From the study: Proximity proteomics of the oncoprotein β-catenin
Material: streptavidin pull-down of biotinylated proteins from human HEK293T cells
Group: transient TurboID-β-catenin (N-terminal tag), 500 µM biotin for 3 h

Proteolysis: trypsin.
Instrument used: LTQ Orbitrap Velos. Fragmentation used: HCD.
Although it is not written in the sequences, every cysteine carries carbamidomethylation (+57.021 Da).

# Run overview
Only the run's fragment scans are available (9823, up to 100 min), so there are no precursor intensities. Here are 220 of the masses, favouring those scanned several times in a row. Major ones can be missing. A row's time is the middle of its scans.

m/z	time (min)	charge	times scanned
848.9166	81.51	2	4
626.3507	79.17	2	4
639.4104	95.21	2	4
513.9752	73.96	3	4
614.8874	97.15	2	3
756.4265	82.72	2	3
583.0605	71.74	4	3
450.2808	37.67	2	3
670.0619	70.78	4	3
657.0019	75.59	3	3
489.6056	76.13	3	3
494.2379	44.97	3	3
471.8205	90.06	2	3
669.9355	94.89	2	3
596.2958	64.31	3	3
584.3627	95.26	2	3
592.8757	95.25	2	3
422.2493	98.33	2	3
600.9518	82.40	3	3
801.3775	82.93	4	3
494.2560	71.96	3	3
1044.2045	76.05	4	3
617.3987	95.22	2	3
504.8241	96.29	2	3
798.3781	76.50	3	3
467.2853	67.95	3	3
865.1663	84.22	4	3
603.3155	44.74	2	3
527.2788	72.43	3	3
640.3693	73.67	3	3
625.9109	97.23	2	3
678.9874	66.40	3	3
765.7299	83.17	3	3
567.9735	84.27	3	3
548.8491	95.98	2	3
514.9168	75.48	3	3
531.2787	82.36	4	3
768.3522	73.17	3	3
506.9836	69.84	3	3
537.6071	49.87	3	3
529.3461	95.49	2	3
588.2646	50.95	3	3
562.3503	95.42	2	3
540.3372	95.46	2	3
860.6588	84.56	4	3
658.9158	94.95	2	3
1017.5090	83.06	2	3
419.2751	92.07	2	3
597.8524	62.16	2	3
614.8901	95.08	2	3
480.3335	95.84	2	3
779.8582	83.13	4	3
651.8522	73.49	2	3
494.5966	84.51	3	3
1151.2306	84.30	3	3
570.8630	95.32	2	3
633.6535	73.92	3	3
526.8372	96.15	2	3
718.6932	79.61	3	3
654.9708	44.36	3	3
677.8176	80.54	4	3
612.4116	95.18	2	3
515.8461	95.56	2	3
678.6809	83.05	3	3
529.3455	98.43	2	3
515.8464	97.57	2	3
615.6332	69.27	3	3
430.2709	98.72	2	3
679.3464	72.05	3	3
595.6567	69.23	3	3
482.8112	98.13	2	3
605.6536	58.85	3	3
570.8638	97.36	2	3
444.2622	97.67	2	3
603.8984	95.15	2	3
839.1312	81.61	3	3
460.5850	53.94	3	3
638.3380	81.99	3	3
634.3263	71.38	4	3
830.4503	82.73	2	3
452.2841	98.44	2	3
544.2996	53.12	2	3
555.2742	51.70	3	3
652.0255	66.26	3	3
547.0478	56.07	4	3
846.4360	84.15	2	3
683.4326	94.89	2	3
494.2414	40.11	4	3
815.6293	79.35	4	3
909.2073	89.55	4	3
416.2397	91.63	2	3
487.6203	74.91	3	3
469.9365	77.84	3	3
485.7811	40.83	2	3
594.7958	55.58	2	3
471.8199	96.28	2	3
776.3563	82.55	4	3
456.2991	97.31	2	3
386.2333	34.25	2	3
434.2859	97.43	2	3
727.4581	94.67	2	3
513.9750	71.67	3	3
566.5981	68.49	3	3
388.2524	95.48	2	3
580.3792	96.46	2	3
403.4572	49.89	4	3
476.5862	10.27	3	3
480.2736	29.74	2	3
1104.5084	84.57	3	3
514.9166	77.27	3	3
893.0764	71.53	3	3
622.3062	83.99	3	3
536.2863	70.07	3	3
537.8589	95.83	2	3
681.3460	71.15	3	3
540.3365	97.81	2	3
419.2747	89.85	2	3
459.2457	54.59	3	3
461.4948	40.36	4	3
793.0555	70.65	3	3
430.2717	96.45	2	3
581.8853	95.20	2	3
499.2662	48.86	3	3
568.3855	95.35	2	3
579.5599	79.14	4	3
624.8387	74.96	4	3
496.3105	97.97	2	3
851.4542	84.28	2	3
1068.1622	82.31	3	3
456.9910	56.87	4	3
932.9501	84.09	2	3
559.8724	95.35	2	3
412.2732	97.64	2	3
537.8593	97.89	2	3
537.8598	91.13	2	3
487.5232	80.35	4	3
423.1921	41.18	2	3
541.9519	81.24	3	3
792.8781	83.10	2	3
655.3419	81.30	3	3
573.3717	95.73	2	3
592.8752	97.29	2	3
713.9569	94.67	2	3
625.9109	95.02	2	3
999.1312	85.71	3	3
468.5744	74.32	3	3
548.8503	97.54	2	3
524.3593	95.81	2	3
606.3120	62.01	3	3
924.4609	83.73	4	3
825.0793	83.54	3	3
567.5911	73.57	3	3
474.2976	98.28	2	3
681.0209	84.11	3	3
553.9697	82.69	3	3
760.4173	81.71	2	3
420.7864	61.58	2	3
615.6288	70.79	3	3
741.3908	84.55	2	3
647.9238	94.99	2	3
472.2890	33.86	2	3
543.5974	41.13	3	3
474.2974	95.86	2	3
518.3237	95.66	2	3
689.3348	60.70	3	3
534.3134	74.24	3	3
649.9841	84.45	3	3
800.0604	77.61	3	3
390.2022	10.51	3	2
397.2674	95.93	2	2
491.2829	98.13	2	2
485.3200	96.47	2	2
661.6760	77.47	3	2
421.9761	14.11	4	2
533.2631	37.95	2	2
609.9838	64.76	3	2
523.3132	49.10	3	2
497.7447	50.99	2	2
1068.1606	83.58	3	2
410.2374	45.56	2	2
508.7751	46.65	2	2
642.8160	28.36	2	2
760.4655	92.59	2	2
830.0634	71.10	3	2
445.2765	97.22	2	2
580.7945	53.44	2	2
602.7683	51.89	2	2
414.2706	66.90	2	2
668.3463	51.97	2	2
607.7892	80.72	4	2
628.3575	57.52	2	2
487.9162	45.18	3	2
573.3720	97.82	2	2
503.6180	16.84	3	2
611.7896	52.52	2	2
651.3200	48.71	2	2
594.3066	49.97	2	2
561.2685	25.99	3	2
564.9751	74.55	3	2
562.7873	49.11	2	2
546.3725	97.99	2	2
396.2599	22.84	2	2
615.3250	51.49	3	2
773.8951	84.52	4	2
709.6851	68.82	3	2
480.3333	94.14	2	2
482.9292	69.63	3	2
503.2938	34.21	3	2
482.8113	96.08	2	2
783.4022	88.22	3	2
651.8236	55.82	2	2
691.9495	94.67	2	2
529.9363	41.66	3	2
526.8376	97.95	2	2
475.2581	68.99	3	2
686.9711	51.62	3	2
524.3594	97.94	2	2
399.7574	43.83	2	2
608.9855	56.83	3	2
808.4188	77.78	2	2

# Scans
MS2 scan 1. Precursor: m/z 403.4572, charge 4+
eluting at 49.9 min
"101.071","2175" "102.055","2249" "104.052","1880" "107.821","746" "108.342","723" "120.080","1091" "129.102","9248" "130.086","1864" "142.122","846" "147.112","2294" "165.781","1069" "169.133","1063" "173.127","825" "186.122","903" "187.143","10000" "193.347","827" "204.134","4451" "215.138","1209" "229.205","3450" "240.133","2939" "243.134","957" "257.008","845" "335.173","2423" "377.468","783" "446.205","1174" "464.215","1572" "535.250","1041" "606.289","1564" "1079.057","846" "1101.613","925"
Putative peptide: TIEKFEKEAAEMGK
Conf.: confident
Close rivals: none close
Assigned peaks: E immonium = 102.06, M immonium = 104.05, F immonium = 120.08, y1-H2O = 129.10, y1-NH3 = 130.09, y1 = 147.11, y2-H2O = 186.12, a2 = 187.14, y2 = 204.13, b2 = 215.14, int(IE) = 243.13, y3 = 335.17, y4-H2O = 446.21, y4 = 464.22, y5 = 535.25, y6 = 606.29

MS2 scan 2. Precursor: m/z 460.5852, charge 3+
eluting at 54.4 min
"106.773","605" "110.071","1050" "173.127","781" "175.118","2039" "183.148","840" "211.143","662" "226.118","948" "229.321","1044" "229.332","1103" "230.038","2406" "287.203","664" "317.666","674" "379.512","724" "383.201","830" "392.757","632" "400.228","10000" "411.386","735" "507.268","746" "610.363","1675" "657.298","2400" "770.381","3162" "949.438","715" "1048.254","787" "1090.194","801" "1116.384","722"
Putative peptide: YLHENLPIPQR
Conf.: fairly confident
Close rivals: none close
Assigned peaks: H immonium = 110.07, y1 = 175.12, int(LP-CO) = 183.15, int(LP) = 211.14, int(PQ) = 226.12, y3-NH3 = 383.20, y3 = 400.23, y5 = 610.36, b5 = 657.30, b6 = 770.38

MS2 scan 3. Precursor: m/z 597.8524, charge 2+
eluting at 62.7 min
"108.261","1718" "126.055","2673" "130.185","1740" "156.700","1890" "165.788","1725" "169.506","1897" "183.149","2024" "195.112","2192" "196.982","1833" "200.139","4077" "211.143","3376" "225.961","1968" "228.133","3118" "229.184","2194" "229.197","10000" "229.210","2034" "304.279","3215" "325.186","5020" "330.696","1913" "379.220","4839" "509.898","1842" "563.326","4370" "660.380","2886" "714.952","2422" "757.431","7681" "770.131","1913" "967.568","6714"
Putative peptide: NLPLPPPPPPR
Conf.: confident
Close rivals: none close
Assigned peaks: int(LP-CO) = 183.15, int(PP) = 195.11, a2 = 200.14, int(LP) = 211.14, b2 = 228.13, b3 = 325.19, y6^2+ = 330.70, y7^2+ = 379.22, y5 = 563.33, y6 = 660.38, y7 = 757.43, y9 = 967.57

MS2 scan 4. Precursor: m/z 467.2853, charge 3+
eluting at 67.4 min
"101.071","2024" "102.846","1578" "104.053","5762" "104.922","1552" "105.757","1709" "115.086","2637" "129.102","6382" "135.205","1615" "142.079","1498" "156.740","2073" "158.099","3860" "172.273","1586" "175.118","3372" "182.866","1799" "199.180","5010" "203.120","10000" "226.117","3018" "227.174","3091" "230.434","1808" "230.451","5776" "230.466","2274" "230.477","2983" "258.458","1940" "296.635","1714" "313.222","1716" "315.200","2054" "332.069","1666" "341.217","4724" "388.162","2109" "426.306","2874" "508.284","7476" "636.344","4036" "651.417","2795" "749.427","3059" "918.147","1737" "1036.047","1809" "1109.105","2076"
Putative peptide: IKAIPQLQGYLR
Conf.: confident
Close rivals: none close
Assigned peaks: Q immonium = 101.07, y1 = 175.12, b3 = 313.22, b4 = 426.31, y4 = 508.28, y5 = 636.34, b6 = 651.42, y6 = 749.43

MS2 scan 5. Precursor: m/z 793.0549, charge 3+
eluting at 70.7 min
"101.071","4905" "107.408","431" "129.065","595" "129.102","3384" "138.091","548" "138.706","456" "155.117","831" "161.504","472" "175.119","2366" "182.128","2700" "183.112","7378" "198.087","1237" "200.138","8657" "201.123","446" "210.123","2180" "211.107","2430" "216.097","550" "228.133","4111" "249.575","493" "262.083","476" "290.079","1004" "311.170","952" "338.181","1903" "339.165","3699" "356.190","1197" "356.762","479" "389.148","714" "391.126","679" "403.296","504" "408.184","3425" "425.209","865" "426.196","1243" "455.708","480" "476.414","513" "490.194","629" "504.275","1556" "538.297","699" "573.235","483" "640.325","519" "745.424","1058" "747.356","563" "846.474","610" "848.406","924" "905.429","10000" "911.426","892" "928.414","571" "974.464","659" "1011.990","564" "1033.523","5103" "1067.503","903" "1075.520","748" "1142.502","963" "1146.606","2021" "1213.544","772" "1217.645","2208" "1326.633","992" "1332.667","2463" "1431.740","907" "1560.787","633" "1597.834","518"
Putative peptide: QVQSLTCEVDALKGTNESLER
Conf.: fairly confident
Close rivals: none close
Assigned peaks: a1 = 101.07, y1 = 175.12, int(SL-H2O) = 183.11, int(QS-H2O) = 198.09, a2 = 200.14, int(SL) = 201.12, b2-H2O = 210.12, b2-NH3 = 211.11, int(QS) = 216.10, b2 = 228.13, int(TC) = 262.08, int(CE) = 290.08, b3-H2O = 338.18, b3-NH3 = 339.17, b3 = 356.19, int(CEV) = 389.15, int(TCE) = 391.13, b4-H2O = 425.21, b4-NH3 = 426.20, int(TCEV) = 490.19, y4 = 504.28, b5-H2O = 538.30, b6-NH3 = 640.33, y6 = 747.36, y7 = 848.41, y8 = 905.43, y16^2+ = 911.43, b8-H2O = 928.41, y9 = 1033.52, y19^2+ = 1075.52, b10-H2O = 1142.50, y10 = 1146.61, b11-H2O = 1213.54, y11 = 1217.65, b12-H2O = 1326.63, y12 = 1332.67, y13 = 1431.74, y14 = 1560.79

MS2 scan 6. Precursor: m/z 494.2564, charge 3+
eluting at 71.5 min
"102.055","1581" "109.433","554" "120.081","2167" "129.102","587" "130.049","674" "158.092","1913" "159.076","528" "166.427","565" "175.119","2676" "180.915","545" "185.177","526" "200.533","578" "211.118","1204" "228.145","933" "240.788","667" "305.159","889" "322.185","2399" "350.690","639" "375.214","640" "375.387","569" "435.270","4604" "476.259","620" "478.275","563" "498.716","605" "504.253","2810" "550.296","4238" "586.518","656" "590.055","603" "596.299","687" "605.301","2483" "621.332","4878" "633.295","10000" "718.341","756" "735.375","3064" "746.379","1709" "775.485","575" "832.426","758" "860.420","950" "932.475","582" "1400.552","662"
Putative peptide: ARFEELNADLFR
Conf.: confident
Close rivals: none close
Assigned peaks: E immonium = 102.06, F immonium = 120.08, y1-NH3 = 158.09, y1 = 175.12, b2-NH3 = 211.12, b2 = 228.15, y2-NH3 = 305.16, y2 = 322.19, b3 = 375.21, y3 = 435.27, a4 = 476.26, b4 = 504.25, y4 = 550.30, a5 = 605.30, y5 = 621.33, b5 = 633.30, y6-NH3 = 718.34, y6 = 735.38, b6 = 746.38, a7 = 832.43, b7 = 860.42

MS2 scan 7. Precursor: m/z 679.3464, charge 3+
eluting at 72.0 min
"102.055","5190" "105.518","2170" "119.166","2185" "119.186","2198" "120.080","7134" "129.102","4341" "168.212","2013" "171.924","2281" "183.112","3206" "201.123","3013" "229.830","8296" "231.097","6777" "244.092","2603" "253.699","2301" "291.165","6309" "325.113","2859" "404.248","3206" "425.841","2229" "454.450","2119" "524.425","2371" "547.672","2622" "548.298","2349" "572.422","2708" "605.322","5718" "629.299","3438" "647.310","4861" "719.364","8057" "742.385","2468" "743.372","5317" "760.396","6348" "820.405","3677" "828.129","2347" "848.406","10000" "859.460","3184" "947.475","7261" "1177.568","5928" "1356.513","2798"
Putative peptide: QKGADFLVTEVENGGSLGSK
Conf.: confident
Close rivals: none close
Assigned peaks: E immonium = 102.06, b2-H2O^2+ = 120.08, y1-H2O = 129.10, int(VT-H2O) = 183.11, int(VT) = 201.12, int(TE) = 231.10, int(EN) = 244.09, y3 = 291.17, y4 = 404.25, y6 = 548.30, y7 = 605.32, b6-H2O = 629.30, b6 = 647.31, y8 = 719.36, b7-H2O = 742.39, b7-NH3 = 743.37, b7 = 760.40, y9 = 848.41, b8 = 859.46, y10 = 947.48, y12 = 1177.57

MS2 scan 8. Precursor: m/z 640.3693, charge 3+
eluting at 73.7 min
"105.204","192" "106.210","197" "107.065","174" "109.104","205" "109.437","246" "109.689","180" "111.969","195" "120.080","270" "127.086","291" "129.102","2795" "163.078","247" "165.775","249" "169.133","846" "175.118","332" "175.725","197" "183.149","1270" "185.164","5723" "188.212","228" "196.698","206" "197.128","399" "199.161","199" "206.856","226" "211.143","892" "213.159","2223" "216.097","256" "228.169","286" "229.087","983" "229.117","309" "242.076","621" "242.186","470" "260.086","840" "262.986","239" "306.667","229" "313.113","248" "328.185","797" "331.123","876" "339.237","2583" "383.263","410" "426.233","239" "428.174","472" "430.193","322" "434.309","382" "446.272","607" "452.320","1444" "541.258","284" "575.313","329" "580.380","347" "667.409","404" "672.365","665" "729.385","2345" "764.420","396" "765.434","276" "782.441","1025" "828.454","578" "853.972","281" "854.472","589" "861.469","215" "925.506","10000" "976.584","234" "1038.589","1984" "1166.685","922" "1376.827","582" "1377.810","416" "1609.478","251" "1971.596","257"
Putative peptide: VLDSGAPIKIPVGPETLGR
Conf.: confident
Close rivals: none close
Assigned peaks: int(PV-CO) = 169.13, y1 = 175.12, int(PI-CO) = 183.15, a2 = 185.16, int(PV) = 197.13, int(PI) = 211.14, b2 = 213.16, int(SGA) = 216.10, int(LD) = 229.12, int(DSG-H2O) = 242.08, int(IK) = 242.19, int(DSG) = 260.09, b3 = 328.19, int(DSGA) = 331.12, int(PIK) = 339.24, y4 = 446.27, int(PIKI) = 452.32, y5 = 575.31, y6 = 672.37, y7 = 729.39, y8 = 828.45, y17^2+ = 853.97, y9 = 925.51, b10-H2O = 976.58, y10 = 1038.59, y11 = 1166.69, y13 = 1376.83

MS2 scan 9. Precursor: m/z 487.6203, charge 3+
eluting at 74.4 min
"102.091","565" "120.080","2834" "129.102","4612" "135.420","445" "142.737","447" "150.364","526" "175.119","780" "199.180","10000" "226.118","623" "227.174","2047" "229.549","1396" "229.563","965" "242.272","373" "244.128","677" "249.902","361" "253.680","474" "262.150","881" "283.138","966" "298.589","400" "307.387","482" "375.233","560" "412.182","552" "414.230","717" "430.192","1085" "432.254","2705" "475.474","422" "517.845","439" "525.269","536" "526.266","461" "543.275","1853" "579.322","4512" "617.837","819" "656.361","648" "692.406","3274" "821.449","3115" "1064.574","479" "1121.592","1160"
Putative peptide: LIIGDKEIFGISR
Conf.: confident
Close rivals: none close
Assigned peaks: F immonium = 120.08, y1 = 175.12, a2 = 199.18, b2 = 227.17, int(DK) = 244.13, y2 = 262.15, y3 = 375.23, int(IGDK) = 414.23, int(GDKE) = 430.19, y4 = 432.25, y5 = 579.32, y11^2+ = 617.84, y6 = 692.41, y7 = 821.45, y9 = 1064.57, y10 = 1121.59

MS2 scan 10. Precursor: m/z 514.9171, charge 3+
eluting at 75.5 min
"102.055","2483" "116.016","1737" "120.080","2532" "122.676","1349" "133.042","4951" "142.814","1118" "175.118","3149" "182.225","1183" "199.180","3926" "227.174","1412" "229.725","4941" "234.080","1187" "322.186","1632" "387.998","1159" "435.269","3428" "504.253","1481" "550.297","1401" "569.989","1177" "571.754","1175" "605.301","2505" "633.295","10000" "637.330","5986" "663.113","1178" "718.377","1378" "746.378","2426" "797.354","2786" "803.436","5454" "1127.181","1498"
Putative peptide: ARFEELCSDLFR
Conf.: confident
Close rivals: none close
Assigned peaks: E immonium = 102.06, F immonium = 120.08, C(cam) immonium = 133.04, y1 = 175.12, y2 = 322.19, y3 = 435.27, b4 = 504.25, y4 = 550.30, a5 = 605.30, b5 = 633.30, y5 = 637.33, b6 = 746.38, y6 = 797.35

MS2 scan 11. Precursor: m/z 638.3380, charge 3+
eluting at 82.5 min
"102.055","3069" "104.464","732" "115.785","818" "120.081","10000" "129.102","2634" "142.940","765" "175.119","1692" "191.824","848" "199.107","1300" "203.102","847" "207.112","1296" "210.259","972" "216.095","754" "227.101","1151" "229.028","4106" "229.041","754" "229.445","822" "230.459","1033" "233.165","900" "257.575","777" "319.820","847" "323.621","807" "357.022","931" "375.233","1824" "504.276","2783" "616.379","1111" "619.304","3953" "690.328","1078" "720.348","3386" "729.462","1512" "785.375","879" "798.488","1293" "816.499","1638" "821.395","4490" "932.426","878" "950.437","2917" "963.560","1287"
Putative peptide: KLFIGGLSFETTDESLR
Conf.: confident
Close rivals: none close
Assigned peaks: E immonium = 102.06, F immonium = 120.08, y1 = 175.12, int(TT) = 203.10, y3 = 375.23, y4 = 504.28, b6 = 616.38, y5 = 619.30, y6 = 720.35, b7 = 729.46, b8-H2O = 798.49, b8 = 816.50, y7 = 821.40, y8-H2O = 932.43, y8 = 950.44, b9 = 963.56

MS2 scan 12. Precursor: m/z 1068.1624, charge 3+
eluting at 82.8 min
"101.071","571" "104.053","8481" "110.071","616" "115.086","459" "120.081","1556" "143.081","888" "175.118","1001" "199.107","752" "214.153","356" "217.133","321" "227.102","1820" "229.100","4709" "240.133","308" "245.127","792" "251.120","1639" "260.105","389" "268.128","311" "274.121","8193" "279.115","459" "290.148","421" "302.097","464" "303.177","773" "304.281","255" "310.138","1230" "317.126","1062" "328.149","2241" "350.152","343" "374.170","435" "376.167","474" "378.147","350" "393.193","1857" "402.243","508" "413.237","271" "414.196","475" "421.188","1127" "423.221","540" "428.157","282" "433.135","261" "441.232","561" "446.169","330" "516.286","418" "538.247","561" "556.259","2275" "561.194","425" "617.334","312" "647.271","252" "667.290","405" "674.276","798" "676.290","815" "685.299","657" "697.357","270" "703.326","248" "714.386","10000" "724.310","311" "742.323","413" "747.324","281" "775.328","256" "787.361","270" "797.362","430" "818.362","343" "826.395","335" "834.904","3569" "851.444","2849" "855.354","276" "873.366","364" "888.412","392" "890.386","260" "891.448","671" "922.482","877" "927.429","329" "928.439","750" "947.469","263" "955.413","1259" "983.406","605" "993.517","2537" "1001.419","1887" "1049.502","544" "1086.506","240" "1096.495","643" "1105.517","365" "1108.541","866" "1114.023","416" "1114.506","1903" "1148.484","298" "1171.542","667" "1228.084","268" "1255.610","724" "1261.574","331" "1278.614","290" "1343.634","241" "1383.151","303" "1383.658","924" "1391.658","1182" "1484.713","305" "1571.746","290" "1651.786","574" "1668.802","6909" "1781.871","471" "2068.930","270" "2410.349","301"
Putative peptide: AAMFPETLDEGMQIPSTQFDAAHPTNVQR
Conf.: confident
Close rivals: none close
Assigned peaks: Q immonium = 101.07, M immonium = 104.05, H immonium = 110.07, a2 = 115.09, F immonium = 120.08, b2 = 143.08, y1 = 175.12, int(PT) = 199.11, int(FP-CO) = 217.13, int(PE) = 227.10, int(FP) = 245.13, int(MF-CO) = 251.12, int(MQ) = 260.11, b3 = 274.12, int(MF) = 279.12, int(DEG) = 302.10, y2 = 303.18, int(PET-H2O) = 310.14, int(GMQ) = 317.13, int(PET) = 328.15, int(AMF) = 350.15, int(FPE) = 374.17, int(MFP) = 376.17, a4 = 393.19, y3 = 402.24, int(PSTQ) = 414.20, b4 = 421.19, int(DEGM) = 433.14, int(PETL) = 441.23, int(EGMQ) = 446.17, y4 = 516.29, int(PETLD) = 556.26, y5 = 617.33, int(PSTQFD) = 676.29, int(PETLDE) = 685.30, y6-NH3 = 697.36, y6 = 714.39, y15-NH3^2+ = 826.40, y15^2+ = 834.90, y7 = 851.44, y16^2+ = 891.45, y8 = 922.48, y9 = 993.52, y19^2+ = 1049.50, y20-NH3^2+ = 1105.52, y10 = 1108.54, y20^2+ = 1114.02, y21^2+ = 1171.54, y22^2+ = 1228.08, y11 = 1255.61, y23^2+ = 1278.61, y25-NH3^2+ = 1383.15, y12 = 1383.66, y25^2+ = 1391.66, y13 = 1484.71, y14 = 1571.75, y15-NH3 = 1651.79, y15 = 1668.80, y16 = 1781.87

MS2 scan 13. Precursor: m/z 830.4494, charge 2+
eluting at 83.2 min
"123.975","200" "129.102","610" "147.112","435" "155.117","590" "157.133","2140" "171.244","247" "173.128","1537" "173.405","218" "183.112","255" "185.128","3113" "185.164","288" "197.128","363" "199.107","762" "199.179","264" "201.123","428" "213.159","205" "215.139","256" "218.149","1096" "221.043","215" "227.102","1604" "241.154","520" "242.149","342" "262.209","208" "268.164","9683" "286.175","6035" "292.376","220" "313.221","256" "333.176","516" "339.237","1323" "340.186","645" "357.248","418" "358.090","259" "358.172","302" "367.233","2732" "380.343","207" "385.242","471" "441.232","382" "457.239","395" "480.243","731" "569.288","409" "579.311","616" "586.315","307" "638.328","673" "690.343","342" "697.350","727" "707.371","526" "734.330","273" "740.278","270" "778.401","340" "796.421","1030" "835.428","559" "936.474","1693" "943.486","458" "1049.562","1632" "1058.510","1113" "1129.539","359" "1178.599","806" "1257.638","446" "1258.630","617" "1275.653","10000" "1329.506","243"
Putative peptide: ALTVPELTQQVFDAK
Conf.: confident
Close rivals: none close
Assigned peaks: y1-H2O = 129.10, y1 = 147.11, a2 = 157.13, b2 = 185.13, int(VP) = 197.13, int(PE-CO) = 199.11, y2-NH3 = 201.12, int(LT) = 215.14, y2 = 218.15, int(PE) = 227.10, b3-H2O = 268.16, b3 = 286.18, y3 = 333.18, int(PEL) = 340.19, a4 = 357.25, int(TQQ) = 358.17, b4-H2O = 367.23, b4 = 385.24, int(PELT) = 441.23, int(TQQV) = 457.24, y4 = 480.24, int(PELTQ) = 569.29, y5 = 579.31, y11^2+ = 638.33, y6-NH3 = 690.34, int(PELTQQ) = 697.35, y6 = 707.37, y7 = 835.43, y8 = 936.47, y9 = 1049.56, y10 = 1178.60, y11-H2O = 1257.64, y11-NH3 = 1258.63, y11 = 1275.65

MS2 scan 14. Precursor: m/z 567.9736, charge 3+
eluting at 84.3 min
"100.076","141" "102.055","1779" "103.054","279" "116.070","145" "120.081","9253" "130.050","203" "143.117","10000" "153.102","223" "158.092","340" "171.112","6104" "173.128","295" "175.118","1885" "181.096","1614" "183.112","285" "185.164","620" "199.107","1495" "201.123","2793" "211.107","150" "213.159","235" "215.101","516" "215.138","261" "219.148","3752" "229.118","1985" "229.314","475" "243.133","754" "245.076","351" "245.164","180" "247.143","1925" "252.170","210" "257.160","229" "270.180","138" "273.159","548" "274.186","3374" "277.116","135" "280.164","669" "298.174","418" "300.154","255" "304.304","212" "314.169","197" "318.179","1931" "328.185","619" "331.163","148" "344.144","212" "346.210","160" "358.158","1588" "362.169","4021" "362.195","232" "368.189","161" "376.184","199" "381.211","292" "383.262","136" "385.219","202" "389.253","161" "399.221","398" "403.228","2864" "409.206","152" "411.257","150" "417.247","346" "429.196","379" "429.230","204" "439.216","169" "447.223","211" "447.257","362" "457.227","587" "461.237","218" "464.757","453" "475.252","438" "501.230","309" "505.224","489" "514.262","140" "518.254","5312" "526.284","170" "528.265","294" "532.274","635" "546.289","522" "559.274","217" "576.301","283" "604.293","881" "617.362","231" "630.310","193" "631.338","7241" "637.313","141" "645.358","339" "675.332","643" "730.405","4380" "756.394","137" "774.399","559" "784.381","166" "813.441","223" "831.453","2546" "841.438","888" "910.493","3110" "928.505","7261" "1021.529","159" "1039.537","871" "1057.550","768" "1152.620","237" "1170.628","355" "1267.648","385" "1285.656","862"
Putative peptide: AVFVDLEPTVIDEVR
Conf.: confident
Close rivals: none close
Assigned peaks: E immonium = 102.06, F immonium = 120.08, a2 = 143.12, b2-H2O = 153.10, y1-NH3 = 158.09, b2 = 171.11, int(TV-CO) = 173.13, y1 = 175.12, int(PT-H2O) = 181.10, int(TV-H2O) = 183.11, int(VI-CO) = 185.16, int(PT) = 199.11, int(TV) = 201.12, int(VI) = 213.16, int(VD) = 215.10, int(LE-CO) = 215.14, int(VF-CO) = 219.15, int(DL) = 229.12, int(LE) = 243.13, int(DE) = 245.08, int(VF) = 247.14, y2-NH3 = 257.16, y2 = 274.19, int(PTV-H2O) = 280.16, int(PTV) = 298.17, b3 = 318.18, int(VDL) = 328.19, int(DEV) = 344.14, int(VFV) = 346.21, int(DLE) = 358.16, int(FVD) = 362.17, y3-H2O = 385.22, a4 = 389.25, y3 = 403.23, int(PTVI) = 411.26, b4 = 417.25, int(TVID) = 429.23, int(VDLE) = 457.23, int(VFVD) = 461.24, y8^2+ = 464.76, int(FVDL) = 475.25, y4-NH3 = 501.23, b5-H2O = 514.26, y4 = 518.25, int(PTVID) = 526.28, b5 = 532.27, a6 = 617.36, y5 = 631.34, b6 = 645.36, y6 = 730.41, b7-H2O = 756.39, b7 = 774.40, y7-H2O = 813.44, y7 = 831.45, y8-H2O = 910.49, y8 = 928.51, y9-H2O = 1039.54, y9 = 1057.55, y10-H2O = 1152.62, y10 = 1170.63, y11-H2O = 1267.65, y11 = 1285.66

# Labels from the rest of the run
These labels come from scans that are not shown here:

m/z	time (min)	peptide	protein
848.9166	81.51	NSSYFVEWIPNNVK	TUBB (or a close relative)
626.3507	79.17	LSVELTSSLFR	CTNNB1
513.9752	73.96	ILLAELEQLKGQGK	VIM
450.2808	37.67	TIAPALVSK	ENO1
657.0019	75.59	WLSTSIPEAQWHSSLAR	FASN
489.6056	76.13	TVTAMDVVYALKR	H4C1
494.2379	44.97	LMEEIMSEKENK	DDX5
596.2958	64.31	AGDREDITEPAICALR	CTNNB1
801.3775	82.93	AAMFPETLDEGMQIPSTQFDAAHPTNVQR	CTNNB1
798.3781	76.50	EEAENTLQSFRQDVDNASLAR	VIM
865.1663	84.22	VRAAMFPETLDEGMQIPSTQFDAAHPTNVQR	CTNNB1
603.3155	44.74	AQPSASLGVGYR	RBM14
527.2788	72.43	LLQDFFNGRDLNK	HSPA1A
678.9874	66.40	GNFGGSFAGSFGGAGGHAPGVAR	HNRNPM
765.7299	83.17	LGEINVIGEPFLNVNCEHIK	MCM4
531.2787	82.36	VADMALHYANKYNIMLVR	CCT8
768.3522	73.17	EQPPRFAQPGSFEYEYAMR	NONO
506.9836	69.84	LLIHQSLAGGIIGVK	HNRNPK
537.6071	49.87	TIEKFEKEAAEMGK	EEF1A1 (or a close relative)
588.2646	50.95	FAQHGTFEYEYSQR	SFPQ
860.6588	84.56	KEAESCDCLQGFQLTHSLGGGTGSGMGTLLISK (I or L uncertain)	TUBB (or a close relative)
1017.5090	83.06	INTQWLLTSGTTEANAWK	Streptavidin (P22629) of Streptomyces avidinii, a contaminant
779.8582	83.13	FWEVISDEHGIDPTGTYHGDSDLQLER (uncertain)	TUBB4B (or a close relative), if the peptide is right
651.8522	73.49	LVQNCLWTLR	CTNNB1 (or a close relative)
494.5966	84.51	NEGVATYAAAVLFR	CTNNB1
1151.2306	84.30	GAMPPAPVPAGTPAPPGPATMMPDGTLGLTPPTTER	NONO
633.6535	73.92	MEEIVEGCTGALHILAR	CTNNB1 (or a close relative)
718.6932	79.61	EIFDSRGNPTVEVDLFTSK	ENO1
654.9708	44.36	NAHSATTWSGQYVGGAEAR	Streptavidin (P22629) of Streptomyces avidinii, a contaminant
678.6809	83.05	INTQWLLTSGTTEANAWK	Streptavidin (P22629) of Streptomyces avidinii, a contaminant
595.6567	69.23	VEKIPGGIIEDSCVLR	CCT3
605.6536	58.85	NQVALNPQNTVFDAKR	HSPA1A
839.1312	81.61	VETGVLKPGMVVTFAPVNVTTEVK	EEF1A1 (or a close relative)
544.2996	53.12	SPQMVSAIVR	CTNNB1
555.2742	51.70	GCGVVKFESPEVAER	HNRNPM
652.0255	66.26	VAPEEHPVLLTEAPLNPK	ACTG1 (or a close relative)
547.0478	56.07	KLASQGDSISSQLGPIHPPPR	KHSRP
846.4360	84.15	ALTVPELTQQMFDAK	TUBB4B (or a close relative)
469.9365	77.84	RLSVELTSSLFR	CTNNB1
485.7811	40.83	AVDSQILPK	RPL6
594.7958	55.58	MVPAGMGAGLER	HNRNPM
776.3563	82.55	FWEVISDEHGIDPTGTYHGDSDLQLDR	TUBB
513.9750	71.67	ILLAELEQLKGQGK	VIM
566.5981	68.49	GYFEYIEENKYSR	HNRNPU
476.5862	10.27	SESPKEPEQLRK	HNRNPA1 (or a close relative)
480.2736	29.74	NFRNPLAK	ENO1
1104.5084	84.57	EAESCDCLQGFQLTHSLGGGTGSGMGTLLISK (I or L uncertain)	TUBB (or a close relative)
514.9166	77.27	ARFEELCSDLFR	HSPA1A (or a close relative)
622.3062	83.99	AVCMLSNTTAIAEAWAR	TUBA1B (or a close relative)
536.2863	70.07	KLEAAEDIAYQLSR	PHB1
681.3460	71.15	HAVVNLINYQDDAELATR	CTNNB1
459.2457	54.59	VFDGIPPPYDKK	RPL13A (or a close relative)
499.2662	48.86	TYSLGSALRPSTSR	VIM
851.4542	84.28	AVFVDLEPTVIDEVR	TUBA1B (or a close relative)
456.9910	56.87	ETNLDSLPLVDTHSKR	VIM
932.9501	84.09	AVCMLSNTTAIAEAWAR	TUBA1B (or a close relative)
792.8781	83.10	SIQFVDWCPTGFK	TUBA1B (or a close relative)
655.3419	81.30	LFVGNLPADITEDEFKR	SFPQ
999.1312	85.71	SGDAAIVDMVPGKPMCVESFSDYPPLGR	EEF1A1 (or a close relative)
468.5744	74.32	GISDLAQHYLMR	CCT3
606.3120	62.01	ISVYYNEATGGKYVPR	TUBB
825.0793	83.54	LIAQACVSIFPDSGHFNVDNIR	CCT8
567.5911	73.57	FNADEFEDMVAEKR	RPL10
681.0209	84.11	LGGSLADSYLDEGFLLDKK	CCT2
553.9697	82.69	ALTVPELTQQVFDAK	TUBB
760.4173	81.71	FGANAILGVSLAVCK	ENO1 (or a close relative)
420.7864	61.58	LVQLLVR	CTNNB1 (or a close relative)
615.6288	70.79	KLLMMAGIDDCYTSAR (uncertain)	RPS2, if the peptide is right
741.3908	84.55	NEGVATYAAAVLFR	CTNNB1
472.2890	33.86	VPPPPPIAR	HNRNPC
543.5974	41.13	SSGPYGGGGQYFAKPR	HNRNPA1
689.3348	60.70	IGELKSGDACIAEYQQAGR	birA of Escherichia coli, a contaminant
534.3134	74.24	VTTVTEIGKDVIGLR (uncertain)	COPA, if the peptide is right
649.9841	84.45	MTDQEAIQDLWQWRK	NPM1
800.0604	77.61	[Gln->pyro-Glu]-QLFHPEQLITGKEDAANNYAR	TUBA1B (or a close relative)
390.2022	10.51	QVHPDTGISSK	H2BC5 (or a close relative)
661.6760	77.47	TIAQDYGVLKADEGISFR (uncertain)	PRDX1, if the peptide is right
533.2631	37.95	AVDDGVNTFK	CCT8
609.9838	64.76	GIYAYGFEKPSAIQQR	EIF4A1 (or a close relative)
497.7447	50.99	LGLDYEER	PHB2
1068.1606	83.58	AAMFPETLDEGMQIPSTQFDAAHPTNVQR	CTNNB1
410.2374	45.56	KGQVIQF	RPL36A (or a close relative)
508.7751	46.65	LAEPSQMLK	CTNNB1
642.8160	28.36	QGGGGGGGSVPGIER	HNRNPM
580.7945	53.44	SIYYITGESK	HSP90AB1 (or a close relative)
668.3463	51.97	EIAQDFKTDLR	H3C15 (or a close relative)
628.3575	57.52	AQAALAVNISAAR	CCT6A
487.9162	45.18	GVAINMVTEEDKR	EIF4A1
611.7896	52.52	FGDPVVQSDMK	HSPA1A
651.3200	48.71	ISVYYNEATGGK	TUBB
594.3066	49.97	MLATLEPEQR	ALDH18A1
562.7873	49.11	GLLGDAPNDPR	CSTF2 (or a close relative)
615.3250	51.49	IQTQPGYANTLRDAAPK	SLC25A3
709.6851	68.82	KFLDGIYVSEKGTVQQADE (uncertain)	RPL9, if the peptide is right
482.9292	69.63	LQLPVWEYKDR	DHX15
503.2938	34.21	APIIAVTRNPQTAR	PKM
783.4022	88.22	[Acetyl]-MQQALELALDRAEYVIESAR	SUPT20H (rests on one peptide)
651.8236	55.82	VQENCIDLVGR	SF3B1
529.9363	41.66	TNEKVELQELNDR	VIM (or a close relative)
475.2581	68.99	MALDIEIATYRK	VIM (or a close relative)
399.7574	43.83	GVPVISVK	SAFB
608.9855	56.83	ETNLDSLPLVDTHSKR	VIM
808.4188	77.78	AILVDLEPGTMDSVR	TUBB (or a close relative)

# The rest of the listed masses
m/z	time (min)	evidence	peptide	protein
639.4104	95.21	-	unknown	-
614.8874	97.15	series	probably an ethoxylated polymer, in a series 44.026 Da apart in neutral mass	-
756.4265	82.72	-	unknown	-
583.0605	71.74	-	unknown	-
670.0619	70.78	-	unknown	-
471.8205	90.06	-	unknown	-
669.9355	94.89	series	probably an ethoxylated polymer, in a series 44.026 Da apart in neutral mass	-
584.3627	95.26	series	probably an ethoxylated polymer, in a series 44.026 Da apart in neutral mass	-
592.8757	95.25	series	probably an ethoxylated polymer, in a series 44.026 Da apart in neutral mass	-
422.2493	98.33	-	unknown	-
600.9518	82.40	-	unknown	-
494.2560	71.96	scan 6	ARFEELNADLFR	HSPA8 (or a close relative)
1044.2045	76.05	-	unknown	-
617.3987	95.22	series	probably an ethoxylated polymer, in a series 44.026 Da apart in neutral mass	-
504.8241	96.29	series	probably an ethoxylated polymer, in a series 44.026 Da apart in neutral mass	-
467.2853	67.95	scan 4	IKAIPQLQGYLR	RPL6
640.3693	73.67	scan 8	VLDSGAPIKIPVGPETLGR	ATP5F1B
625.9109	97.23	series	probably an ethoxylated polymer, in a series 44.026 Da apart in neutral mass	-
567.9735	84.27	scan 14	AVFVDLEPTVIDEVR	TUBA1B (or a close relative)
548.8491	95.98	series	probably an ethoxylated polymer, in a series 44.026 Da apart in neutral mass	-
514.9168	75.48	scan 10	ARFEELCSDLFR	HSPA1A (or a close relative)
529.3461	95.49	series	probably an ethoxylated polymer, in a series 44.026 Da apart in neutral mass	-
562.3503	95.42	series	probably an ethoxylated polymer, in a series 44.026 Da apart in neutral mass	-
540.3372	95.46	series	probably an ethoxylated polymer, in a series 44.026 Da apart in neutral mass	-
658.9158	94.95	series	probably an ethoxylated polymer, in a series 44.026 Da apart in neutral mass	-
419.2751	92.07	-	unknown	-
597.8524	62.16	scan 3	NLPLPPPPPPR	HNRNPK
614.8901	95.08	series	probably an ethoxylated polymer, in a series 44.026 Da apart in neutral mass	-
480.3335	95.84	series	probably an ethoxylated polymer, in a series 44.026 Da apart in neutral mass	-
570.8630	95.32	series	probably an ethoxylated polymer, in a series 44.026 Da apart in neutral mass	-
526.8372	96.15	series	probably an ethoxylated polymer, in a series 44.026 Da apart in neutral mass	-
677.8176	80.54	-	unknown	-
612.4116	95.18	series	probably an ethoxylated polymer, in a series 44.026 Da apart in neutral mass	-
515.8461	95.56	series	probably an ethoxylated polymer, in a series 44.026 Da apart in neutral mass	-
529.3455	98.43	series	probably an ethoxylated polymer, in a series 44.026 Da apart in neutral mass	-
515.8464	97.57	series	probably an ethoxylated polymer, in a series 44.026 Da apart in neutral mass	-
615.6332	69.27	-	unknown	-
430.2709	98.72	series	probably an ethoxylated polymer, in a series 44.026 Da apart in neutral mass	-
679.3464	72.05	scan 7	QKGADFLVTEVENGGSLGSK	PKM
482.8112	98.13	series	probably an ethoxylated polymer, in a series 44.026 Da apart in neutral mass	-
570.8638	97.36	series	probably an ethoxylated polymer, in a series 44.026 Da apart in neutral mass	-
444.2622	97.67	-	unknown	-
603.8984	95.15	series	probably an ethoxylated polymer, in a series 44.026 Da apart in neutral mass	-
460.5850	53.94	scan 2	YLHENLPIPQR	ALDH18A1
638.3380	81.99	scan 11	KLFIGGLSFETTDESLR	HNRNPA1 (or a close relative)
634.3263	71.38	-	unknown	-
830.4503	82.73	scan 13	ALTVPELTQQVFDAK	TUBB
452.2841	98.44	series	probably an ethoxylated polymer, in a series 44.026 Da apart in neutral mass	-
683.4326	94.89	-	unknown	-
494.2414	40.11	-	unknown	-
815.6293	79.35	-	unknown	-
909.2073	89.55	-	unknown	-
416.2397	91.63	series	probably an ethoxylated polymer, in a series 44.026 Da apart in neutral mass	-
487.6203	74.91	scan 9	LIIGDKEIFGISR	birA of Escherichia coli, a contaminant
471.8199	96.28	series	probably an ethoxylated polymer, in a series 44.026 Da apart in neutral mass	-
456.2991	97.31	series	probably an ethoxylated polymer, in a series 44.026 Da apart in neutral mass	-
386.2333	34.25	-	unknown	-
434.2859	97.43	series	probably an ethoxylated polymer, in a series 44.026 Da apart in neutral mass	-
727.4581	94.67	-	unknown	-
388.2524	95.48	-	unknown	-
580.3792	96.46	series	probably an ethoxylated polymer, in a series 44.026 Da apart in neutral mass	-
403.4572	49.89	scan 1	TIEKFEKEAAEMGK	EEF1A1 (or a close relative)
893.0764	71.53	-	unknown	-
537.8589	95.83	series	probably an ethoxylated polymer, in a series 44.026 Da apart in neutral mass	-
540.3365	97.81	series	probably an ethoxylated polymer, in a series 44.026 Da apart in neutral mass	-
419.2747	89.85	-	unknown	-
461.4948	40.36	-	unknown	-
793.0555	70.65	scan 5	QVQSLTCEVDALKGTNESLER	VIM
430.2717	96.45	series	probably an ethoxylated polymer, in a series 44.026 Da apart in neutral mass	-
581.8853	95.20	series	probably an ethoxylated polymer, in a series 44.026 Da apart in neutral mass	-
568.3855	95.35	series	probably an ethoxylated polymer, in a series 44.026 Da apart in neutral mass	-
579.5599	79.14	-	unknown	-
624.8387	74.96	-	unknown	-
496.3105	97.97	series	probably an ethoxylated polymer, in a series 44.026 Da apart in neutral mass	-
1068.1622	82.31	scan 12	AAMFPETLDEGMQIPSTQFDAAHPTNVQR	CTNNB1
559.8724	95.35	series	probably an ethoxylated polymer, in a series 44.026 Da apart in neutral mass	-
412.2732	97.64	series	probably an ethoxylated polymer, in a series 44.026 Da apart in neutral mass	-
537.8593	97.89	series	probably an ethoxylated polymer, in a series 44.026 Da apart in neutral mass	-
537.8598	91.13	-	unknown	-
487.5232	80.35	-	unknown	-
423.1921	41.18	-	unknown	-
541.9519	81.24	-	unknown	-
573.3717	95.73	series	probably an ethoxylated polymer, in a series 44.026 Da apart in neutral mass	-
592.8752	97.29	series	probably an ethoxylated polymer, in a series 44.026 Da apart in neutral mass	-
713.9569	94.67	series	probably an ethoxylated polymer, in a series 44.026 Da apart in neutral mass	-
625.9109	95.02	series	probably an ethoxylated polymer, in a series 44.026 Da apart in neutral mass	-
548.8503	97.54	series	probably an ethoxylated polymer, in a series 44.026 Da apart in neutral mass	-
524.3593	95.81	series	probably an ethoxylated polymer, in a series 44.026 Da apart in neutral mass	-
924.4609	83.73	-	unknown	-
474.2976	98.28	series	probably an ethoxylated polymer, in a series 44.026 Da apart in neutral mass	-
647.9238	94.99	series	probably an ethoxylated polymer, in a series 44.026 Da apart in neutral mass	-
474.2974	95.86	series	probably an ethoxylated polymer, in a series 44.026 Da apart in neutral mass	-
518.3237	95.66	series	probably an ethoxylated polymer, in a series 44.026 Da apart in neutral mass	-
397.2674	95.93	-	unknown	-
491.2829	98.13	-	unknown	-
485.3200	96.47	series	probably an ethoxylated polymer, in a series 44.026 Da apart in neutral mass	-
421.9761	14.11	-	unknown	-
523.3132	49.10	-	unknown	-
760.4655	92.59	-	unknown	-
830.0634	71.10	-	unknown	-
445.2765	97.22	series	probably an ethoxylated polymer, in a series 44.026 Da apart in neutral mass	-
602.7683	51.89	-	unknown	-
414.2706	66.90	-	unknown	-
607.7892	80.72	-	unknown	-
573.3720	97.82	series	probably an ethoxylated polymer, in a series 44.026 Da apart in neutral mass	-
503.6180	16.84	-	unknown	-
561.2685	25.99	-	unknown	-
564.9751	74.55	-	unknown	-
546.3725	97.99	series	probably an ethoxylated polymer, in a series 44.026 Da apart in neutral mass	-
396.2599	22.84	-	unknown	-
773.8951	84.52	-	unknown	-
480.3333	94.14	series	probably an ethoxylated polymer, in a series 44.026 Da apart in neutral mass	-
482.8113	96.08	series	probably an ethoxylated polymer, in a series 44.026 Da apart in neutral mass	-
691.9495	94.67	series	probably an ethoxylated polymer, in a series 44.026 Da apart in neutral mass	-
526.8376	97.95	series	probably an ethoxylated polymer, in a series 44.026 Da apart in neutral mass	-
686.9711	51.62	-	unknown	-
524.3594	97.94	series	probably an ethoxylated polymer, in a series 44.026 Da apart in neutral mass	-

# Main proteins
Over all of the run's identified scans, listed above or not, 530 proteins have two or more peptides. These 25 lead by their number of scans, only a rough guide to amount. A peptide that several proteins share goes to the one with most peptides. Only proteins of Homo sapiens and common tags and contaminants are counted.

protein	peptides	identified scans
Catenin beta-1 (CTNNB1, P35222)	42	139
Vimentin (VIM, P08670)	48	80
Tubulin beta chain (TUBB, P07437)	27	72
Heat shock 70 kDa protein 1A (HSPA1A, P0DMV8)	37	68
Tubulin alpha-1B chain (TUBA1B, P68363) (or a close relative)	19	61
Heterogeneous nuclear ribonucleoprotein M (HNRNPM, P52272)	36	52
Pyruvate kinase PKM (PKM, P14618)	31	48
T-complex protein 1 subunit theta (CCT8, P50990)	24	44
Actin, cytoplasmic 2 (ACTG1, P63261)	24	42
Fatty acid synthase (FASN, P49327)	35	37
Probable ATP-dependent RNA helicase DDX5 (DDX5, P17844)	28	37
Non-POU domain-containing octamer-binding protein (NONO, Q15233)	25	37
Alpha-enolase (ENO1, P06733)	20	37
Serine/arginine repetitive matrix protein 2 (SRRM2, Q9UQ35)	29	34
ATP-dependent RNA helicase A (DHX9, Q08211)	28	33
T-complex protein 1 subunit gamma (CCT3, P49368)	23	33
Proliferation marker protein Ki-67 (MKI67, P46013)	31	32
Talin-1 (TLN1, Q9Y490)	27	30
ATP synthase F(1) complex subunit alpha, mitochondrial (ATP5F1A, P25705)	23	28
Heat shock protein HSP 90-beta (HSP90AB1, P08238)	22	28
Heterogeneous nuclear ribonucleoprotein A1 (HNRNPA1, P09651)	16	28
Pyruvate carboxylase, mitochondrial (PC, P11498)	26	27
Splicing factor, proline- and glutamine-rich (SFPQ, P23246)	18	26
Bifunctional ligase/repressor BirA (birA, P06709, Escherichia coli), a common contaminant	14	26
Heat shock cognate 71 kDa protein (HSPA8, P11142)	17	25